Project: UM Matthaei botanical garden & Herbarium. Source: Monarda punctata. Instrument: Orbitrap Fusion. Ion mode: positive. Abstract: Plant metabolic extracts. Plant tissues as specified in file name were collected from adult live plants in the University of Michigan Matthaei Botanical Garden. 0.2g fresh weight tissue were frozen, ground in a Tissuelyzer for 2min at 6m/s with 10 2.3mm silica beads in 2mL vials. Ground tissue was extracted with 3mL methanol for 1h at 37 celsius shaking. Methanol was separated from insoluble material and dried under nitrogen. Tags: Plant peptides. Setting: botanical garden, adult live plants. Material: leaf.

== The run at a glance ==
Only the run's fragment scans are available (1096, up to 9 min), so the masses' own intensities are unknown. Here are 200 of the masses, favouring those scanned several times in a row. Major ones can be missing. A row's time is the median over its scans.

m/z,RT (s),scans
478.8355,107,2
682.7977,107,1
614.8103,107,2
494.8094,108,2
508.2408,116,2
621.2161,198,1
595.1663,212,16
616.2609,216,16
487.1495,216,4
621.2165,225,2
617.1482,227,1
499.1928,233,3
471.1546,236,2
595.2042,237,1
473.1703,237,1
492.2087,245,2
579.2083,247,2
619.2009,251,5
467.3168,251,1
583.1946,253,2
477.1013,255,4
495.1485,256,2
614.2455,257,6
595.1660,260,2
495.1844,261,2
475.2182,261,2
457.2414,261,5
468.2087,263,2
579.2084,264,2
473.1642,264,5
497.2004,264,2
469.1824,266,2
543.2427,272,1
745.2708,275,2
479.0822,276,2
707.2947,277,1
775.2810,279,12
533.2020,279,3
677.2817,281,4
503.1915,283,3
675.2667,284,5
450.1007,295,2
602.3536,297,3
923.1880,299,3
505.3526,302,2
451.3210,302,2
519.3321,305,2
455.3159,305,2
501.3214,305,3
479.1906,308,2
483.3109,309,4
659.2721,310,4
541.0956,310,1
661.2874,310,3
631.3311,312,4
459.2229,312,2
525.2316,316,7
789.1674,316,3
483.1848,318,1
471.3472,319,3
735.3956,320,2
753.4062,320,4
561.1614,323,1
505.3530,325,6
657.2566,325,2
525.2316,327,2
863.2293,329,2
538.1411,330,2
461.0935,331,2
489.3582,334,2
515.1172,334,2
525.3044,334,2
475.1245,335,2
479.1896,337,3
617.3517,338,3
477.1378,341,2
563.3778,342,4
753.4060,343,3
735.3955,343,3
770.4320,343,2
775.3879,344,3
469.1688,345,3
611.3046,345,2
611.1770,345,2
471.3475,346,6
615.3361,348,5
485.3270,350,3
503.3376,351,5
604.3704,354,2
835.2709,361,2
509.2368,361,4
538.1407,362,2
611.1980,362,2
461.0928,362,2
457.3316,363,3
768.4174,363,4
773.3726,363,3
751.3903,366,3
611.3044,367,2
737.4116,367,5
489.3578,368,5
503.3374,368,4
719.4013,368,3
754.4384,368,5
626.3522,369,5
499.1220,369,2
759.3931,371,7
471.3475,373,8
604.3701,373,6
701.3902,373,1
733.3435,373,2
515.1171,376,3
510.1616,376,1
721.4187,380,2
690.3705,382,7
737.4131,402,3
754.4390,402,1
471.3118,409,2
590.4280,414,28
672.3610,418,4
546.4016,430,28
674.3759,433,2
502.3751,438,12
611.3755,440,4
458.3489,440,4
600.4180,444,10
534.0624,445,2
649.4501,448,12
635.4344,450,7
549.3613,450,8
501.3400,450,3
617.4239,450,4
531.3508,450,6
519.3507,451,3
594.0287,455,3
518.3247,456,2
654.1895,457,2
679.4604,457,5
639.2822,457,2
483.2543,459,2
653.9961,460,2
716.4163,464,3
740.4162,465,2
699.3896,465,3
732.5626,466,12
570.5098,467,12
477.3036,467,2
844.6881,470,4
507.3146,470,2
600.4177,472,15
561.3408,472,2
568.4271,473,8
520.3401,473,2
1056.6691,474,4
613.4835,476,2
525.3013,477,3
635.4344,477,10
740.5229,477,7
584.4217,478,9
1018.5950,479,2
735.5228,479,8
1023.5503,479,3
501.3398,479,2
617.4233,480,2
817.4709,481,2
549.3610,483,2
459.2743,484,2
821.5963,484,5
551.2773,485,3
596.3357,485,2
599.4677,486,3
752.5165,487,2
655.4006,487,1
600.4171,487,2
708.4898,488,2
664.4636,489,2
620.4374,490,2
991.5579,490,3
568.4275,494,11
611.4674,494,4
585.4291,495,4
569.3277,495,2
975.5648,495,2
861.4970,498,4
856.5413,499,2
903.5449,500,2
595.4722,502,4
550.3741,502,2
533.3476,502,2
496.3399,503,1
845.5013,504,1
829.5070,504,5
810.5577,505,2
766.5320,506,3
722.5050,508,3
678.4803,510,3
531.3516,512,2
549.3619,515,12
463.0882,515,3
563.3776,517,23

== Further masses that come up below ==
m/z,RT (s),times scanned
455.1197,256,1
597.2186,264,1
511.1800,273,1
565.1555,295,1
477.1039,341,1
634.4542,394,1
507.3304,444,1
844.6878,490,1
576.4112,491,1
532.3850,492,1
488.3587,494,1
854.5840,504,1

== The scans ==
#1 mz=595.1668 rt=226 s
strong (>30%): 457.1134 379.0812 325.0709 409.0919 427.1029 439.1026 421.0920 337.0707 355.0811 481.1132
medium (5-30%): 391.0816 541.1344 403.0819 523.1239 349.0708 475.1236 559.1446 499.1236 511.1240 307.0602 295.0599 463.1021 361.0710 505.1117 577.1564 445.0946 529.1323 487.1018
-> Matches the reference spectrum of Vicenin 2. Formula C27H30O15, ion [M+H]+, structure O=c1cc(-c2ccc(O)cc2)oc2c(C3OC(CO)C(O)C(O)C3O)c(O)c(C3OC(CO)C(O)C(O)C3O)c(O)c12. Class: Phenylpropanoids and polyketides / Flavonoids.
Fragment ions: 295.0599 C17H11O5+; 307.0602 C18H11O5+; 325.0709 C18H13O6+; 337.0707 C19H13O6+; 355.0811 C19H15O7+; 427.1029 C22H19O9+; 457.1134 C23H21O10+; 463.1021 C25H19O9+; 481.1132 C25H21O10+; 499.1236 C25H23O11+; 511.1240 C26H23O11+; 523.1239 C27H23O11+; 541.1344 C27H25O12+ (3 H2O lost); 559.1446 C27H27O13+ (2 H2O lost)

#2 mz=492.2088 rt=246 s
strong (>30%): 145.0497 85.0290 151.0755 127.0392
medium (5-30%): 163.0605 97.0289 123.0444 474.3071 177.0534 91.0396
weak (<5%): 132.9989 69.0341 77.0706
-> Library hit: C=CCc1ccc(OC2OC(COC3OC(CO)C(O)C(O)C3O)C(O)C(O)C2O)c(O)c1; C21H30O12; [M+NH4]+. The spectrum does not separate it from 4-Allyl-o-phenylenebis(beta-D-glucopyranoside) (C=CCc1ccc(OC2OC(CO)C(O)C(O)C2O)c(OC2OC(CO)C(O)C(O)C2O)c1). Compound class: Organic oxygen compounds > Organooxygen compounds.
Fragment ions: 69.0341 C4H5O+; 85.0290 C4H5O2+; 91.0396 C3H7O3+; 97.0289 C5H5O2+; 123.0444 C7H7O2+; 127.0392 C6H7O3+; 145.0497 C6H9O4+; 151.0755 C9H11O2+; 163.0605 C6H11O5+

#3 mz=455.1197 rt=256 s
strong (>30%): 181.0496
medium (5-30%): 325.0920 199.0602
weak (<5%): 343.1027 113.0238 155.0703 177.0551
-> [M+H]+ of C20H22O12; a weak lead is COc1cc(C(=O)OCC2OC(Oc3coccc3=O)C(O)C(O)C2O)cc(OC)c1O or something close to it. Estimated probability 0.50. Class: Tannins.
Fragment ions: 181.0496 C9H9O4+; 199.0602 C9H11O5+; 325.0920 C15H17O8+; 343.1027 C15H19O9+
Structure candidates for C20H22O12 [M+H]+, most likely first: 0.41 COc1cc(C(=O)OCC2OC(Oc3coccc3=O)C(O)C(O)C2O)cc(OC)c1O; 0.59 not listed

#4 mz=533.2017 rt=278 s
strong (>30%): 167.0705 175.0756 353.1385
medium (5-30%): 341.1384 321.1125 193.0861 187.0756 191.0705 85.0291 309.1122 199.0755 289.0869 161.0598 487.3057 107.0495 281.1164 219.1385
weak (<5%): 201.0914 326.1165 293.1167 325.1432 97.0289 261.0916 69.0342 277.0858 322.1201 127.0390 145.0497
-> [M+H-H2O]+ of C27H34O12; a weak lead is COc1cc(C2Oc3c(OC)cc(C=CCO)cc3C2COC2OC(CO)C(O)C(O)C2O)cc(OC)c1O or something close to it. Estimated probability 0.52. Class: 2-arylbenzofuran flavonoids.
Fragment ions: 85.0291 C4H5O2+; 97.0289 C5H5O2+; 107.0495 C7H7O+; 161.0598 C10H9O2+; 167.0705 C9H11O3+; 175.0756 C11H11O2+; 187.0756 C12H11O2+; 191.0705 C11H11O3+; 193.0861 C11H13O3+; 199.0755 C13H11O2+; 201.0914 C13H13O2+; 219.1385 C14H19O2+; 289.0869 C19H13O3+; 293.1167 C19H17O3+; 309.1122 C19H17O4+; 321.1125 C20H17O4+; 325.1432 C20H21O4+; 341.1384 C20H21O5+; 353.1385 C21H21O5+

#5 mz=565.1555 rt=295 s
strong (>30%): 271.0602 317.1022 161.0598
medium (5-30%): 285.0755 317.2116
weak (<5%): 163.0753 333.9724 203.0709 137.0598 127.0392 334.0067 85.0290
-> Likely Apiin, O=c1cc(-c2ccc(O)cc2)oc2cc(OC3OC(CO)C(O)C(O)C3OC3OCC(O)(CO)C3O)cc(O)c12 or a close isomer (C26H28O14, [M+H]+). Estimated probability 0.88. Class: Flavonoids.
Fragment ions: 161.0598 C10H9O2+; 271.0602 C15H11O5+; 285.0755 C16H13O5+; 317.1022 C17H17O6+

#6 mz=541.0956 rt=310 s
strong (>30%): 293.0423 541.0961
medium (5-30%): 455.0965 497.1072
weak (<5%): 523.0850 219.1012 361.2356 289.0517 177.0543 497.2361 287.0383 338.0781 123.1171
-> Likely O=C(O)CC(=O)OCC1OC(Oc2cc(O)c3c(=O)cc(-c4ccc(O)cc4)oc3c2)C(O)C(O)C1O or a close isomer (C24H22O13, [M+Na]+). Estimated probability 0.82.
Fragment ions: 219.1012 C13H15O3+; 293.0423 C15H10NaO5+; 455.0965 C21H20NaO10+ (C3H2O3 lost); 497.1072 C23H22NaO11+ (CO2 lost); 523.0850 C24H20NaO12+ (H2O lost); 541.0961 C24H22NaO13+ (precursor)
Structure candidates for C24H22O13 [M+Na]+, most likely first: 0.16 O=C(O)CC(=O)OCC1OC(Oc2cc(O)c3c(=O)cc(-c4ccc(O)cc4)oc3c2)C(O)C(O)C1O; 0.06 Malonylgenistin, O=C(O)CC(=O)OCC1OC(Oc2cc(O)c3c(=O)c(-c4ccc(O)cc4)coc3c2)C(O)C(O)C1O; 0.78 not listed

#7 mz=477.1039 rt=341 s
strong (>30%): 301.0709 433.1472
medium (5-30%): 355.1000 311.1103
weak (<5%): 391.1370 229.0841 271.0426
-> [M+H]+ of C22H20O12; a weak lead is 6-O-Methylscutellarin, COc1c(OC2OC(C(=O)O)C(O)C(O)C2O)cc2oc(-c3ccc(O)cc3)cc(=O)c2c1O or something close to it. This scan alone may not settle the call. Estimated probability 0.53.
Fragment ions: 301.0709 C16H13O6+
Structure candidates for C22H20O12 [M+H]+, most likely first: 0.11 6-O-Methylscutellarin, COc1c(OC2OC(C(=O)O)C(O)C(O)C2O)cc2oc(-c3ccc(O)cc3)cc(=O)c2c1O; 0.06 COc1ccc(-c2cc(=O)c3c(O)cc(O)cc3o2)cc1OC1OC(C(=O)O)C(O)C(O)C1O; 0.05 Diosmetin 7-glucuronide, COc1ccc(-c2cc(=O)c3c(O)cc(OC4OC(C(=O)O)C(O)C(O)C4O)cc3o2)cc1O; 0.05 COc1ccc(-c2cc(=O)c3c(O)c(O)c(OC4OC(C(=O)O)C(O)C(O)C4O)cc3o2)cc1; 0.03 Chrysoeriol glucuronide, COc1cc(-c2cc(=O)c3c(O)cc(OC4OC(C(=O)O)C(O)C(O)C4O)cc3o2)ccc1O; 0.70 not listed

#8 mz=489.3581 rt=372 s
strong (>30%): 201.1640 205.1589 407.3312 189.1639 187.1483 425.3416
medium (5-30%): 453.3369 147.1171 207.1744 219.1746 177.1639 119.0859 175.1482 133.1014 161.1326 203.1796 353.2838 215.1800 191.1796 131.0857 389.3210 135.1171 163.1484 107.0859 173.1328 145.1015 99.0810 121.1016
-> Formula C30H48O5, ion [M+H]+. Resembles euscaphic acid (CC1CCC2(C(=O)O)CCC3(C)C(=CCC4C5(C)CC(O)C(O)C(C)(C)C5CCC43C)C2C1(C)O) but not peak for peak; possibly an isomer. The isomer arjunic acid (CC1(C)CCC2(C(=O)O)CCC3(C)C(=CCC4C5(C)CC(O)C(O)C(C)(C)C5CCC43C)C2C1O) fits about as well. Class: Prenol lipids.
Fragment ions: 107.0859 C8H11+; 119.0859 C9H11+; 121.1016 C9H13+; 131.0857 C10H11+; 133.1014 C10H13+; 135.1171 C10H15+; 145.1015 C11H13+; 147.1171 C11H15+; 161.1326 C12H17+; 173.1328 C13H17+; 175.1482 C13H19+; 177.1639 C13H21+; 187.1483 C14H19+; 189.1639 C14H21+; 191.1796 C14H23+; 201.1640 C15H21+; 205.1589 C14H21O+; 207.1744 C14H23O+; 219.1746 C15H23O+; 407.3312 C29H43O+; 425.3416 C29H45O2+ (CH2O2 + H2O lost); 453.3369 C30H45O3+ (2 H2O lost)

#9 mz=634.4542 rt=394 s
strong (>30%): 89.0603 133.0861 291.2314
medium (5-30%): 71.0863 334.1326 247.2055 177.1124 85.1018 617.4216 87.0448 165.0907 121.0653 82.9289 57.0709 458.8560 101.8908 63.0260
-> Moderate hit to Nonoxynol-9, CCCCCCCCCc1ccc(OCCOCCOCCOCCOCCOCCOCCOCCOCCO)cc1; C33H60O10 as [M+NH4]+. The formula is firmer than the structure. (Phenol ethers).
Fragment ions: 57.0709 C4H9+; 71.0863 C5H11+; 85.1018 C6H13+; 87.0448 C4H7O2+; 89.0603 C4H9O2+; 121.0653 C8H9O+; 133.0861 C6H13O3+; 165.0907 C10H13O2+; 177.1124 C8H17O4+; 247.2055 C17H27O+; 291.2314 C19H31O2+

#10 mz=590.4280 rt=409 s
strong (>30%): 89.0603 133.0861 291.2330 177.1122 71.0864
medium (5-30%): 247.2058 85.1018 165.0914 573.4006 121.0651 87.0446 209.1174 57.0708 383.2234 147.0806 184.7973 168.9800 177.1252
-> [M+NH4]+ of C31H56O9; a weak lead is CCCCCCCCCc1ccc(OCCOCCOCCOCCOCCOCCOCCOCCO)cc1 or something close to it. Estimated probability 0.53. Class: Phenol ethers.
Fragment ions: 57.0708 C4H9+; 71.0864 C5H11+; 85.1018 C6H13+; 87.0446 C4H7O2+; 121.0651 C8H9O+; 147.0806 C10H11O+; 165.0914 C10H13O2+; 209.1174 C12H17O3+; 247.2058 C17H27O+; 291.2330 C19H31O2+; 573.4006 C31H57O9+ (NH3 lost)
Structure candidates for C31H56O9 [M+NH4]+, most likely first: 0.42 CCCCCCCCCc1ccc(OCCOCCOCCOCCOCCOCCOCCOCCO)cc1; 0.07 CCCCCCC(C)(C)c1ccc(OCCOCCOCCOCCOCCOCCOCCOCCO)cc1; 0.03 CCC(C)CCC(CC)c1ccc(OCCOCCOCCOCCOCCOCCOCCOCCO)cc1; 0.48 not listed

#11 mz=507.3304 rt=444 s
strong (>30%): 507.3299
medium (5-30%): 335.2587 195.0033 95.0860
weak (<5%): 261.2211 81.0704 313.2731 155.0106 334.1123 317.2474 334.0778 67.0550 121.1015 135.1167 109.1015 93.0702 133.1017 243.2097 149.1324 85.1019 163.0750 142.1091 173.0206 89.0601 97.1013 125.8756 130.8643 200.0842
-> [M+Na]+ of C27H48O7; a weak lead is CCCCCCCCCc1ccc(OCCOCCOCCOCCOCCOCCO)cc1 or something close to it. Estimated probability 0.50. Class: Benzene and substituted derivatives. Another ion of the same compound would help confirm this.
Fragment ions: 67.0550 C5H7+; 81.0704 C6H9+; 85.1019 C6H13+; 93.0702 C7H9+; 95.0860 C7H11+; 97.1013 C7H13+; 109.1015 C8H13+; 121.1015 C9H13+; 133.1017 C10H13+; 135.1167 C10H15+; 149.1324 C11H17+; 163.0750 C10H11O2+; 261.2211 C18H29O+; 313.2731 C19H37O3+; 317.2474 C21H33O2+; 335.2587 C21H35O3+; 507.3299 C27H48NaO7+ (precursor)

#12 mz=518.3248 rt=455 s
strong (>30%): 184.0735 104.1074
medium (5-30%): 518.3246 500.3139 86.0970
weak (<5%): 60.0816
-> Fragments are those of a lysophosphatidylcholine. Mass fits LPC 18:3, C26H48NO7P, as [M+H]+.
Fragment ions: 86.0970 C5H12N+; 104.1074 C5H14NO+; 184.0735 C5H15NO4P+; 500.3139 C26H47NO6P+ (H2O lost); 518.3246 C26H49NO7P+ (precursor)

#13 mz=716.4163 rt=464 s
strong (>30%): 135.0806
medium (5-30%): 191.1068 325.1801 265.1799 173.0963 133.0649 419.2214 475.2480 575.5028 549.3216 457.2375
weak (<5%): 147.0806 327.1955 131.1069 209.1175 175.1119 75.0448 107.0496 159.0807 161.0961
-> [M+NH4]+ of C43H54O8; a weak lead is CCCCOCC(O)COc1ccc(C(C)(C)c2ccc(OCC(O)COc3ccc(C(C)(C)c4ccc(OCC5CO5)cc4)cc3)cc2)cc1 or something close to it. Estimated probability 0.51. Class: Benzene and substituted derivatives.
Fragment ions: 131.1069 C7H15O2+; 133.0649 C9H9O+; 135.0806 C9H11O+; 147.0806 C10H11O+; 173.0963 C12H13O+; 191.1068 C12H15O2+; 265.1799 C16H25O3+; 325.1801 C21H25O3+; 327.1955 C21H27O3+; 419.2214 C27H31O4+; 457.2375 C30H33O4+; 475.2480 C30H35O5+; 549.3216 C34H45O6+
Structure candidates for C43H54O8 [M+NH4]+, most likely first: 0.37 CCCCOCC(O)COc1ccc(C(C)(C)c2ccc(OCC(O)COc3ccc(C(C)(C)c4ccc(OCC5CO5)cc4)cc3)cc2)cc1; 0.15 CC(C)COCC(O)COc1ccc(C(C)(C)c2ccc(OCC(O)COc3ccc(C(C)(C)c4ccc(OCC5CO5)cc4)cc3)cc2)cc1; 0.48 not listed

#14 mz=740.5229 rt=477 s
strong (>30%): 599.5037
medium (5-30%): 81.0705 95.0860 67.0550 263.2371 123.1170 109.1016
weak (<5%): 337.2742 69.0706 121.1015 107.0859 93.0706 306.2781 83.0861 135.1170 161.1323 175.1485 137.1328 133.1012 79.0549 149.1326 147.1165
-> Level 3: PE 36:4 | C41H74NO8P | [M+H]+. Only the total of carbons and double bonds is known.
Fragment ions: 67.0550 C5H7+; 81.0705 C6H9+; 95.0860 C7H11+; 109.1016 C8H13+; 123.1170 C9H15+; 263.2371 C18H31O+; 337.2742 C21H37O3+; 599.5037 C39H67O4+

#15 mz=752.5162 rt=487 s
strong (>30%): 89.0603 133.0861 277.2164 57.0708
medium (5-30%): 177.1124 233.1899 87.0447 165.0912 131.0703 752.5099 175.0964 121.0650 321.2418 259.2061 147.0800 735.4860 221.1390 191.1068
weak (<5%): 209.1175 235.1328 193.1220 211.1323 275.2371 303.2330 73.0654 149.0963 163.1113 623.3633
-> [M+NH4]+ of C38H70O13, probably CC(C)(C)CC(C)(C)c1ccc(OCCOCCOCCOCCOCCOCCOCCOCCOCCOCCOCCOCCO)cc1. Estimated probability 0.73. Class: Benzene and substituted derivatives.
Fragment ions: 57.0708 C4H9+ (piece *C(C)(C)C); 87.0447 C4H7O2+; 89.0603 C4H9O2+ (piece *CCOCCO); 121.0650 C8H9O+; 131.0703 C6H11O3+; 133.0861 C6H13O3+ (piece *CCOCCOCCO); 147.0800 C10H11O+; 165.0912 C10H13O2+; 175.0964 C8H15O4+; 177.1124 C8H17O4+ (piece *CCOCCOCCOCCO); 191.1068 C12H15O2+; 209.1175 C12H17O3+; 221.1390 C10H21O5+ (piece *CCOCCOCCOCCOCCO); 233.1899 C16H25O+ (piece *CCOc1ccc(C(C)(C)CC(C)(C)C)cc1); 235.1328 C14H19O3+; 259.2061 C18H27O+; 277.2164 C18H29O2+ (piece *CCOCCOc1ccc(C(C)(C)CC(C)(C)C)cc1); 321.2418 C20H33O3+ (piece *CCOCCOCCOc1ccc(C(C)(C)CC(C)(C)C)cc1); 752.5099 C38H74NO13+ (precursor)
Structure candidates for C38H70O13 [M+NH4]+, most likely first: 0.73 CC(C)(C)CC(C)(C)c1ccc(OCCOCCOCCOCCOCCOCCOCCOCCOCCOCCOCCOCCO)cc1; 0.04 CCCCCCCCc1ccc(OCCOCCOCCOCCOCCOCCOCCOCCOCCOCCOCCOCCO)cc1; 0.23 not listed

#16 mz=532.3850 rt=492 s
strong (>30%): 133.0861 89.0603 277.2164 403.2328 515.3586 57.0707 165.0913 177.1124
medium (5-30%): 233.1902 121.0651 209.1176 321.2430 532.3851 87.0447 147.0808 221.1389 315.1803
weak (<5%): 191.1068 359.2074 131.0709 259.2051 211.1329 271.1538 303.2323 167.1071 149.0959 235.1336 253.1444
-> [M+NH4]+ of C28H50O8, probably CC(C)(C)CC(C)(C)c1ccc(OCCOCCOCCOCCOCCOCCOCCO)cc1. Estimated probability 0.79. Class: Benzene and substituted derivatives.
Fragment ions: 57.0707 C4H9+ (piece *C(C)(C)C); 87.0447 C4H7O2+; 121.0651 C8H9O+; 131.0709 C6H11O3+; 147.0808 C10H11O+; 165.0913 C10H13O2+; 191.1068 C12H15O2+; 209.1176 C12H17O3+; 233.1902 C16H25O+ (piece *CCOc1ccc(C(C)(C)CC(C)(C)C)cc1); 259.2051 C18H27O+; 277.2164 C18H29O2+ (piece *CCOCCOc1ccc(C(C)(C)CC(C)(C)C)cc1); 315.1803 C16H27O6+; 359.2074 C18H31O7+; 403.2328 C20H35O8+ (piece *c1ccc(OCCOCCOCCOCCOCCOCCOCCO)cc1); 515.3586 C28H51O8+ (NH3 lost); 532.3851 C28H54NO8+ (precursor)
Structure candidates for C28H50O8 [M+NH4]+, most likely first: 0.79 CC(C)(C)CC(C)(C)c1ccc(OCCOCCOCCOCCOCCOCCOCCO)cc1; 0.21 not listed

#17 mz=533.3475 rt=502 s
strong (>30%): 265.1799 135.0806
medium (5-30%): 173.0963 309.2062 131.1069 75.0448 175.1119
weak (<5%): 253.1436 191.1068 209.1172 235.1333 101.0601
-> [M+H]+ of C31H48O7, probably CCCCOCCOCC(O)COc1ccc(C(C)(C)c2ccc(OCC(O)COCCCC)cc2)cc1. Estimated probability 0.74. Class: Benzene and substituted derivatives.
Fragment ions: 75.0448 C3H7O2+; 131.1069 C7H15O2+; 135.0806 C9H11O+; 173.0963 C12H13O+; 175.1119 C12H15O+; 191.1068 C12H15O2+; 253.1436 C14H21O4+; 265.1799 C16H25O3+ (piece *C(C)(C)c1ccc(OCC(O)COCCCC)cc1); 309.2062 C18H29O4+ (piece *C(C)(C)c1ccc(OCC(O)COCCOCCCC)cc1)
Structure candidates for C31H48O7 [M+H]+, most likely first: 0.74 CCCCOCCOCC(O)COc1ccc(C(C)(C)c2ccc(OCC(O)COCCCC)cc2)cc1; 0.26 not listed

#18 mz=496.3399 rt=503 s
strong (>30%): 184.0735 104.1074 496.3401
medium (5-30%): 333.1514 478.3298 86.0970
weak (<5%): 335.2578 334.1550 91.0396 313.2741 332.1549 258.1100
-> [M+H]+ of LPC 16:0, C24H50NO7P (rule-based lipid annotation).
Fragment ions: 86.0970 C5H12N+; 104.1074 C5H14NO+; 184.0735 C5H15NO4P+; 478.3298 C24H49NO6P+ (H2O lost); 496.3401 C24H51NO7P+ (precursor)

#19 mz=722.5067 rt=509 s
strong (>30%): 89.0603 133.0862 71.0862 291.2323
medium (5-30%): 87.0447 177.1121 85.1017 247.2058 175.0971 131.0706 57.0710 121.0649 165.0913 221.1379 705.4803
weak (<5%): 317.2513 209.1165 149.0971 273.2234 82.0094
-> [M+NH4]+ of C37H68O12; a weak lead is CCCCCCCCCc1ccc(OCCOCCOCCOCCOCCOCCOCCOCCOCCOCCOCCO)cc1 or something close to it. Estimated probability 0.53. Class: Phenol ethers.
Fragment ions: 71.0862 C5H11+; 85.1017 C6H13+; 87.0447 C4H7O2+; 89.0603 C4H9O2+; 121.0649 C8H9O+; 131.0706 C6H11O3+; 133.0862 C6H13O3+; 149.0971 C10H13O+; 165.0913 C10H13O2+; 175.0971 C8H15O4+; 177.1121 C8H17O4+; 221.1379 C10H21O5+; 247.2058 C17H27O+; 291.2323 C19H31O2+; 705.4803 C37H69O12+ (NH3 lost)
Structure candidates for C37H68O12 [M+NH4]+, most likely first: 0.37 CCCCCCCCCc1ccc(OCCOCCOCCOCCOCCOCCOCCOCCOCCOCCOCCO)cc1; 0.11 CCCCCCC(C)(C)c1ccc(OCCOCCOCCOCCOCCOCCOCCOCCOCCOCCOCCO)cc1; 0.06 CCC(C)CCC(CC)c1ccc(OCCOCCOCCOCCOCCOCCOCCOCCOCCOCCOCCO)cc1; 0.46 not listed

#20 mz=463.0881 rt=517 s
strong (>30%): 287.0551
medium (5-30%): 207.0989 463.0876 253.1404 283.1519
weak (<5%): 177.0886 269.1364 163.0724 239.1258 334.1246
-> [M+H]+ of C21H18O12; a weak lead is Luteolin 7-glucuronide, O=C(O)C1OC(Oc2cc(O)c3c(=O)cc(-c4ccc(O)c(O)c4)oc3c2)C(O)C(O)C1O or something close to it. Estimated probability 0.66. Class: Flavonoids.
Fragment ions: 287.0551 C15H11O6+; 463.0876 C21H19O12+ (precursor)
Structure candidates, most likely first: 0.19 Luteolin 7-glucuronide, O=C(O)C1OC(Oc2cc(O)c3c(=O)cc(-c4ccc(O)c(O)c4)oc3c2)C(O)C(O)C1O as [M+H]+; 0.15 Scutellarein-7-glucuronide, O=C(O)C1OC(Oc2cc3oc(-c4ccc(O)cc4)cc(=O)c3c(O)c2O)C(O)C(O)C1O as [M+H]+; 0.08 O=C(O)C1OC(Oc2cc(O)c3cc(O)c(-c4ccc(O)c(O)c4)[o+]c3c2)C(O)C(O)C1O as [M]+; 0.05 O=C(O)C1OC(Oc2cc3c(O)cc(O)cc3[o+]c2-c2ccc(O)c(O)c2)C(O)C(O)C1O as [M]+; 0.53 not listed

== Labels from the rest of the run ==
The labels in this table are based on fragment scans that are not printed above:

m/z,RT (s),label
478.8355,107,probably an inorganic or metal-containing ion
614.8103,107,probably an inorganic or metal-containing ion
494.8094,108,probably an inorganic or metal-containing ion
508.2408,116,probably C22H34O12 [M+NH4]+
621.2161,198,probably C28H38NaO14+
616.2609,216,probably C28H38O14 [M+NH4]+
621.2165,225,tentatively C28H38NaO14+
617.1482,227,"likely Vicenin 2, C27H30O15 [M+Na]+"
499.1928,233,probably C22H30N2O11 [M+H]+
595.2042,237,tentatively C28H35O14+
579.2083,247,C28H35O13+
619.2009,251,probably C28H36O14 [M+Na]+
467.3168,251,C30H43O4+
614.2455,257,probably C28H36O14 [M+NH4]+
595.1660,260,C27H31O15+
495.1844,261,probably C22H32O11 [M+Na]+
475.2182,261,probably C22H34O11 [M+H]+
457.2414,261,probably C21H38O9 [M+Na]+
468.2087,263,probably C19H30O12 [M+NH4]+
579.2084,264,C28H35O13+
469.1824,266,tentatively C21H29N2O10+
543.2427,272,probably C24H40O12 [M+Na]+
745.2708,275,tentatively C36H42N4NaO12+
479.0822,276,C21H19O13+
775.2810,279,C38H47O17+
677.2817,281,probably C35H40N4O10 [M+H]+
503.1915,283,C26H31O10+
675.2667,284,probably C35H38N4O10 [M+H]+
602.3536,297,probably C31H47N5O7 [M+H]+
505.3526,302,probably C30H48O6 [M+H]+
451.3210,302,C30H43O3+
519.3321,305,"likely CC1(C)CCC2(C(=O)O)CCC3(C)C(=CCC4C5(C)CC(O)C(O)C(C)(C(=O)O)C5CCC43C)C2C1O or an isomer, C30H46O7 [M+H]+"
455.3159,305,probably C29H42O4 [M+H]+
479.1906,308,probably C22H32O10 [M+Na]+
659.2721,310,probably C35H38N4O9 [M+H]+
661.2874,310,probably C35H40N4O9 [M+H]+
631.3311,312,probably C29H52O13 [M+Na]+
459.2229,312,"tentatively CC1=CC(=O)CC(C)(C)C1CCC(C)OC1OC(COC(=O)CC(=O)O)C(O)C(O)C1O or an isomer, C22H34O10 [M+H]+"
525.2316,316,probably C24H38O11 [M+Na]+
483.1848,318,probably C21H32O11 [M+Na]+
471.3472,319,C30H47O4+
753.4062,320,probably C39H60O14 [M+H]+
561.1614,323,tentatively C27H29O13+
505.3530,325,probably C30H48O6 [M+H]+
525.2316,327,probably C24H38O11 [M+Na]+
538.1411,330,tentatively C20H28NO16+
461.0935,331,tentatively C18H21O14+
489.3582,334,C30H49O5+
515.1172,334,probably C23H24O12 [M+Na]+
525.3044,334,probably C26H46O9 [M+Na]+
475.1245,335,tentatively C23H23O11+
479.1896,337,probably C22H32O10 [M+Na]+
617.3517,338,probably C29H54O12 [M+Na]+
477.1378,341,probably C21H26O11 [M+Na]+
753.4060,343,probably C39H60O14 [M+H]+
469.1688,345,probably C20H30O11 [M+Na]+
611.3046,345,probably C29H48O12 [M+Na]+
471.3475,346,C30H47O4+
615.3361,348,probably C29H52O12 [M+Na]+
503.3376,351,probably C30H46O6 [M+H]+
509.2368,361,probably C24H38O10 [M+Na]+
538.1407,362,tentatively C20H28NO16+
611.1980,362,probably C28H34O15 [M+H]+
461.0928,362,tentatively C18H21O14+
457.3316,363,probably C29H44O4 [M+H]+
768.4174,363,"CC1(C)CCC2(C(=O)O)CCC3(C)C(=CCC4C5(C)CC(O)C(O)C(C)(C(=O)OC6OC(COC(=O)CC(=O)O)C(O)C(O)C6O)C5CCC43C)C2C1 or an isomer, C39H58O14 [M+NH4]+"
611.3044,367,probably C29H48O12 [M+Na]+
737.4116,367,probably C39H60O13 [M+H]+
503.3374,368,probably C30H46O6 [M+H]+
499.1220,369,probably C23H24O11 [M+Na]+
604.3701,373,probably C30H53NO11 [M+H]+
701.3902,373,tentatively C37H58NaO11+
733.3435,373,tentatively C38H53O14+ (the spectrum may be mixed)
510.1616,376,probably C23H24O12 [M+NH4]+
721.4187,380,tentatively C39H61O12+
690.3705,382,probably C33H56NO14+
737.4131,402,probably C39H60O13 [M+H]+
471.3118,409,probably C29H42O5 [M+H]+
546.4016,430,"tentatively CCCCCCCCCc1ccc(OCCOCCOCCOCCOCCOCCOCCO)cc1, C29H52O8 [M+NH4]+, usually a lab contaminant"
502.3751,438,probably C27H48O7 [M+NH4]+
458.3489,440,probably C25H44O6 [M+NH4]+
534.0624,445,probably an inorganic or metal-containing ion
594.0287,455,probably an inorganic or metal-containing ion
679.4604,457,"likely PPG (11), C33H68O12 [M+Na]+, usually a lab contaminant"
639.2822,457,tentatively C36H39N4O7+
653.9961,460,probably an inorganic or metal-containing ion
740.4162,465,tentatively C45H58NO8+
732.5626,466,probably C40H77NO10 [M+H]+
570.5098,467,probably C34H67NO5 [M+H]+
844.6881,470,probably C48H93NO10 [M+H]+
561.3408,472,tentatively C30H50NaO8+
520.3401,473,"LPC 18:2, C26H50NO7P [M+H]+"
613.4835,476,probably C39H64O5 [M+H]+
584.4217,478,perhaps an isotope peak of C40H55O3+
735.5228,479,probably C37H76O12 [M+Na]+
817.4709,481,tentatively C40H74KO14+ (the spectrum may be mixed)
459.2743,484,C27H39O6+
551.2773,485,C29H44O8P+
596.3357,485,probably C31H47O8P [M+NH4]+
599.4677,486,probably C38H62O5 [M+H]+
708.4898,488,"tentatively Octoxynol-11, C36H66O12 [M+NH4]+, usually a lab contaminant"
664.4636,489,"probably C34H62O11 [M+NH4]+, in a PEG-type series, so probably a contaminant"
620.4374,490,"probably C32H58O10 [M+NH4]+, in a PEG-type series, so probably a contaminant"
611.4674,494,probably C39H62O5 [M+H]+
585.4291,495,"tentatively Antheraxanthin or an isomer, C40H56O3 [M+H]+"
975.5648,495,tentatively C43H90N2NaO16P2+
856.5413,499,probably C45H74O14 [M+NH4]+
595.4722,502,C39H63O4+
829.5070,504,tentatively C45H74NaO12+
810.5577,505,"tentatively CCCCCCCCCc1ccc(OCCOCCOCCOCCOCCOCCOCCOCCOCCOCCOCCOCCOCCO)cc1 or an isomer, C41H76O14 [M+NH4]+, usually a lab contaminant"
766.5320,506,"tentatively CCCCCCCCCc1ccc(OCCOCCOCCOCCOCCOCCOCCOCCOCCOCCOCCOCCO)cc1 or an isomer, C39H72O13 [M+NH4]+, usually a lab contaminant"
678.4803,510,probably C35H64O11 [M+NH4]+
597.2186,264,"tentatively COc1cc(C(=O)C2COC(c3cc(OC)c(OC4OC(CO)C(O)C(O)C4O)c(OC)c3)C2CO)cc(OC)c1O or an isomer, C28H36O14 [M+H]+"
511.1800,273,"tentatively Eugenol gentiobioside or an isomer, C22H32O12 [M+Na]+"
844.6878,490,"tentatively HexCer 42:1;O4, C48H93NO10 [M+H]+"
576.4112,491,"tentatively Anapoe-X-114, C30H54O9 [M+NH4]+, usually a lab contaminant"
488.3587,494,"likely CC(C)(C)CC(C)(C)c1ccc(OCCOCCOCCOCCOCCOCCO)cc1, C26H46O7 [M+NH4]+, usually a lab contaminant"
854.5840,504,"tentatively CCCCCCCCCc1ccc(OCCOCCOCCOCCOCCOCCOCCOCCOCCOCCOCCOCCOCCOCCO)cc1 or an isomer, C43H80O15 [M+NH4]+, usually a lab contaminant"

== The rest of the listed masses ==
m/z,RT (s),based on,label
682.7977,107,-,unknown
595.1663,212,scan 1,"putatively Vicenin 2, C27H30O15 [M+H]+"
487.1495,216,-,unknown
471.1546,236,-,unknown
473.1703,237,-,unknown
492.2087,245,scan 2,"putatively C=CCc1ccc(OC2OC(COC3OC(CO)C(O)C(O)C3O)C(O)C(O)C2O)c(O)c1 or an isomer, C21H30O12 [M+NH4]+"
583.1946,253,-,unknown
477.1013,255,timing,probably [M+Na]+ of the molecule that gives 455.1197 (C20H22O12)
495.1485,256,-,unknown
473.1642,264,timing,probably [M+Na]+ of the molecule that gives 468.2087 (C19H30O12)
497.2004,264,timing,probably [M+Na]+ of the molecule that gives 475.2182 (C22H34O11)
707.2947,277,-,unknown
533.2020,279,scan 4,"tentatively COc1cc(C2Oc3c(OC)cc(C=CCO)cc3C2COC2OC(CO)C(O)C(O)C2O)cc(OC)c1O or an isomer, C27H34O12 [M+H-H2O]+"
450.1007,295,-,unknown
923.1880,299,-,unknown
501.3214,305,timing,probably [M+H-H2O]+ of the molecule that gives 519.3321 (C30H46O7)
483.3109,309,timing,probably [M+H-2H2O]+ of the molecule that gives 519.3321 (C30H46O7)
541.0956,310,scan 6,"likely O=C(O)CC(=O)OCC1OC(Oc2cc(O)c3c(=O)cc(-c4ccc(O)cc4)oc3c2)C(O)C(O)C1O or an isomer, C24H22O13 [M+Na]+"
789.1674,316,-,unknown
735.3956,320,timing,probably [M+H-H2O]+ of the molecule that gives 753.4062 (C39H60O14)
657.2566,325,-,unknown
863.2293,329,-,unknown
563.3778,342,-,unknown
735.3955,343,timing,probably [M+H-H2O]+ of the molecule that gives 753.4060 (C39H60O14)
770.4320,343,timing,probably [M+NH4]+ of the molecule that gives 753.4060 (C39H60O14)
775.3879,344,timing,probably [M+Na]+ of the molecule that gives 753.4060 (C39H60O14)
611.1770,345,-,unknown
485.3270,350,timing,probably [M+H-H2O]+ of the molecule that gives 503.3376 (C30H46O6)
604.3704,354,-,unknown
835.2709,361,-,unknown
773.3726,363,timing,probably [M+Na]+ of the molecule that gives 768.4174 (C39H58O14)
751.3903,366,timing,probably [M+H]+ of the molecule that gives 768.4174 (C39H58O14)
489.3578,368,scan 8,"tentatively euscaphic acid or an isomer, C30H48O5 [M+H]+"
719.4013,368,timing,probably [M+H-H2O]+ of the molecule that gives 737.4116 (C39H60O13)
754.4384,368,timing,probably [M+NH4]+ of the molecule that gives 737.4116 (C39H60O13)
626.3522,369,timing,probably [M+Na]+ of the molecule that gives 604.3701 (C30H53NO11)
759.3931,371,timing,probably [M+Na]+ of the molecule that gives 737.4116 (C39H60O13)
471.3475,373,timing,probably [M+H-H2O]+ of the molecule that gives 489.3578 (tentatively euscaphic acid or an isomer)
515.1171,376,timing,probably [M+Na]+ of the molecule that gives 510.1616 (C23H24O12)
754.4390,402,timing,probably [M+NH4]+ of the molecule that gives 737.4131 (C39H60O13)
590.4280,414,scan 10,"tentatively CCCCCCCCCc1ccc(OCCOCCOCCOCCOCCOCCOCCOCCO)cc1 or an isomer, C31H56O9 [M+NH4]+, usually a lab contaminant"
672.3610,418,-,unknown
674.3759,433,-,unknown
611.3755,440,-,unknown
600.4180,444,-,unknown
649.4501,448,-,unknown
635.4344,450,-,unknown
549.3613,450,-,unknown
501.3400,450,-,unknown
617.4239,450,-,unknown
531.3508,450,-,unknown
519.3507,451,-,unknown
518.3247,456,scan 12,"LPC 18:3, C26H48NO7P [M+H]+"
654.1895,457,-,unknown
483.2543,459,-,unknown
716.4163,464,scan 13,"tentatively CCCCOCC(O)COc1ccc(C(C)(C)c2ccc(OCC(O)COc3ccc(C(C)(C)c4ccc(OCC5CO5)cc4)cc3)cc2)cc1 or an isomer, C43H54O8 [M+NH4]+"
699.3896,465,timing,probably [M+H]+ of the molecule that gives 716.4163 (C43H54O8)
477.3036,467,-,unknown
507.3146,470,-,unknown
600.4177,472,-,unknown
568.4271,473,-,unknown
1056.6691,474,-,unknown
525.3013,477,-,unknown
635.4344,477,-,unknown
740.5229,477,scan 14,"PE 36:4, C41H74NO8P [M+H]+"
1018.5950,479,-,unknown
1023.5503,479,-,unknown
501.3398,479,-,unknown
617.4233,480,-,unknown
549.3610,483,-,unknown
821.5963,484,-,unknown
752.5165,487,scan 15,"likely CC(C)(C)CC(C)(C)c1ccc(OCCOCCOCCOCCOCCOCCOCCOCCOCCOCCOCCOCCO)cc1, C38H70O13 [M+NH4]+, usually a lab contaminant"
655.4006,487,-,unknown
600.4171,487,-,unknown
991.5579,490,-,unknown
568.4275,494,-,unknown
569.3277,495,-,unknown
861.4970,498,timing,probably [M+Na]+ of the molecule that gives 856.5413 (C45H74O14)
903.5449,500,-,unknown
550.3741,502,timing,"probably [M+NH4]+ of the molecule that gives 533.3476 (C31H48O7), usually a lab contaminant"
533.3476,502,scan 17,"likely CCCCOCCOCC(O)COc1ccc(C(C)(C)c2ccc(OCC(O)COCCCC)cc2)cc1, C31H48O7 [M+H]+, usually a lab contaminant"
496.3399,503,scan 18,"LPC 16:0, C24H50NO7P [M+H]+"
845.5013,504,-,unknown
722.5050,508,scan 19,"tentatively CCCCCCCCCc1ccc(OCCOCCOCCOCCOCCOCCOCCOCCOCCOCCOCCO)cc1 or an isomer, C37H68O12 [M+NH4]+, usually a lab contaminant"
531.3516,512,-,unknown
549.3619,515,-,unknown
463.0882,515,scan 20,"tentatively Luteolin 7-glucuronide or an isomer, C21H18O12 [M+H]+"
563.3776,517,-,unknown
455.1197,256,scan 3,"tentatively COc1cc(C(=O)OCC2OC(Oc3coccc3=O)C(O)C(O)C2O)cc(OC)c1O or an isomer, C20H22O12 [M+H]+"
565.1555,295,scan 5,"likely Apiin or an isomer, C26H28O14 [M+H]+"
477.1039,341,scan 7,"tentatively 6-O-Methylscutellarin or an isomer, C22H20O12 [M+H]+"
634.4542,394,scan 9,"tentatively Nonoxynol-9 or an isomer, C33H60O10 [M+NH4]+, usually a lab contaminant"
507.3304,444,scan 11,"tentatively CCCCCCCCCc1ccc(OCCOCCOCCOCCOCCOCCO)cc1 or an isomer, C27H48O7 [M+Na]+, usually a lab contaminant"
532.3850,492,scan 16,"likely CC(C)(C)CC(C)(C)c1ccc(OCCOCCOCCOCCOCCOCCOCCO)cc1, C28H50O8 [M+NH4]+, usually a lab contaminant"

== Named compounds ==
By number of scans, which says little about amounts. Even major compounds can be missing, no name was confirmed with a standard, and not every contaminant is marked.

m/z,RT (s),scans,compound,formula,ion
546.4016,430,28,"tentatively CCCCCCCCCc1ccc(OCCOCCOCCOCCOCCOCCOCCO)cc1, usually a lab contaminant",C29H52O8,[M+NH4]+
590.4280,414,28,"tentatively CCCCCCCCCc1ccc(OCCOCCOCCOCCOCCOCCOCCOCCO)cc1 or an isomer, usually a lab contaminant",C31H56O9,[M+NH4]+
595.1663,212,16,putatively Vicenin 2,C27H30O15,[M+H]+
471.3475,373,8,tentatively euscaphic acid or an isomer,C30H48O5,probably [M+H-H2O]+
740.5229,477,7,PE 36:4,C41H74NO8P,[M+H]+
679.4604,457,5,"likely PPG (11), usually a lab contaminant",C33H68O12,[M+Na]+
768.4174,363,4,CC1(C)CCC2(C(=O)O)CCC3(C)C(=CCC4C5(C)CC(O)C(O)C(C)(C(=O)OC6OC(COC(=O)CC(=O)O)C(O)C(O)C6O)C5CCC43C)C2C1 or an isomer,C39H58O14,[M+NH4]+
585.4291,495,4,tentatively Antheraxanthin or an isomer,C40H56O3,[M+H]+
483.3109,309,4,likely CC1(C)CCC2(C(=O)O)CCC3(C)C(=CCC4C5(C)CC(O)C(O)C(C)(C(=O)O)C5CCC43C)C2C1O or an isomer,C30H46O7,probably [M+H-2H2O]+
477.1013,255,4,tentatively COc1cc(C(=O)OCC2OC(Oc3coccc3=O)C(O)C(O)C2O)cc(OC)c1O or an isomer,C20H22O12,probably [M+Na]+
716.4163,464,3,tentatively CCCCOCC(O)COc1ccc(C(C)(C)c2ccc(OCC(O)COc3ccc(C(C)(C)c4ccc(OCC5CO5)cc4)cc3)cc2)cc1 or an isomer,C43H54O8,[M+NH4]+
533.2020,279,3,tentatively COc1cc(C2Oc3c(OC)cc(C=CCO)cc3C2COC2OC(CO)C(O)C(O)C2O)cc(OC)c1O or an isomer,C27H34O12,[M+H-H2O]+
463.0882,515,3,tentatively Luteolin 7-glucuronide or an isomer,C21H18O12,[M+H]+
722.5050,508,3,"tentatively CCCCCCCCCc1ccc(OCCOCCOCCOCCOCCOCCOCCOCCOCCOCCOCCO)cc1 or an isomer, usually a lab contaminant",C37H68O12,[M+NH4]+
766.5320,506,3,"tentatively CCCCCCCCCc1ccc(OCCOCCOCCOCCOCCOCCOCCOCCOCCOCCOCCOCCO)cc1 or an isomer, usually a lab contaminant",C39H72O13,[M+NH4]+
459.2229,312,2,tentatively CC1=CC(=O)CC(C)(C)C1CCC(C)OC1OC(COC(=O)CC(=O)O)C(O)C(O)C1O or an isomer,C22H34O10,[M+H]+
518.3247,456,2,LPC 18:3,C26H48NO7P,[M+H]+
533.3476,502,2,"likely CCCCOCCOCC(O)COc1ccc(C(C)(C)c2ccc(OCC(O)COCCCC)cc2)cc1, usually a lab contaminant",C31H48O7,[M+H]+
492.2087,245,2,putatively C=CCc1ccc(OC2OC(COC3OC(CO)C(O)C(O)C3O)C(O)C(O)C2O)c(O)c1 or an isomer,C21H30O12,[M+NH4]+
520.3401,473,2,LPC 18:2,C26H50NO7P,[M+H]+
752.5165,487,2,"likely CC(C)(C)CC(C)(C)c1ccc(OCCOCCOCCOCCOCCOCCOCCOCCOCCOCCOCCOCCO)cc1, usually a lab contaminant",C38H70O13,[M+NH4]+
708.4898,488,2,"tentatively Octoxynol-11, usually a lab contaminant",C36H66O12,[M+NH4]+
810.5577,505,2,"tentatively CCCCCCCCCc1ccc(OCCOCCOCCOCCOCCOCCOCCOCCOCCOCCOCCOCCOCCO)cc1 or an isomer, usually a lab contaminant",C41H76O14,[M+NH4]+
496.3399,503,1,LPC 16:0,C24H50NO7P,[M+H]+
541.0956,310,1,likely O=C(O)CC(=O)OCC1OC(Oc2cc(O)c3c(=O)cc(-c4ccc(O)cc4)oc3c2)C(O)C(O)C1O or an isomer,C24H22O13,[M+Na]+
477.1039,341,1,tentatively 6-O-Methylscutellarin or an isomer,C22H20O12,[M+H]+
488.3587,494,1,"likely CC(C)(C)CC(C)(C)c1ccc(OCCOCCOCCOCCOCCOCCO)cc1, usually a lab contaminant",C26H46O7,[M+NH4]+
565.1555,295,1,likely Apiin or an isomer,C26H28O14,[M+H]+
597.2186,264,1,tentatively COc1cc(C(=O)C2COC(c3cc(OC)c(OC4OC(CO)C(O)C(O)C4O)c(OC)c3)C2CO)cc(OC)c1O or an isomer,C28H36O14,[M+H]+
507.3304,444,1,"tentatively CCCCCCCCCc1ccc(OCCOCCOCCOCCOCCOCCO)cc1 or an isomer, usually a lab contaminant",C27H48O7,[M+Na]+
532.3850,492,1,"likely CC(C)(C)CC(C)(C)c1ccc(OCCOCCOCCOCCOCCOCCOCCO)cc1, usually a lab contaminant",C28H50O8,[M+NH4]+
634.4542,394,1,"tentatively Nonoxynol-9 or an isomer, usually a lab contaminant",C33H60O10,[M+NH4]+
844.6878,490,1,tentatively HexCer 42:1;O4,C48H93NO10,[M+H]+
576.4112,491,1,"tentatively Anapoe-X-114, usually a lab contaminant",C30H54O9,[M+NH4]+
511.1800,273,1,tentatively Eugenol gentiobioside or an isomer,C22H32O12,[M+Na]+
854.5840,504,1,"tentatively CCCCCCCCCc1ccc(OCCOCCOCCOCCOCCOCCOCCOCCOCCOCCOCCOCCOCCOCCO)cc1 or an isomer, usually a lab contaminant",C43H80O15,[M+NH4]+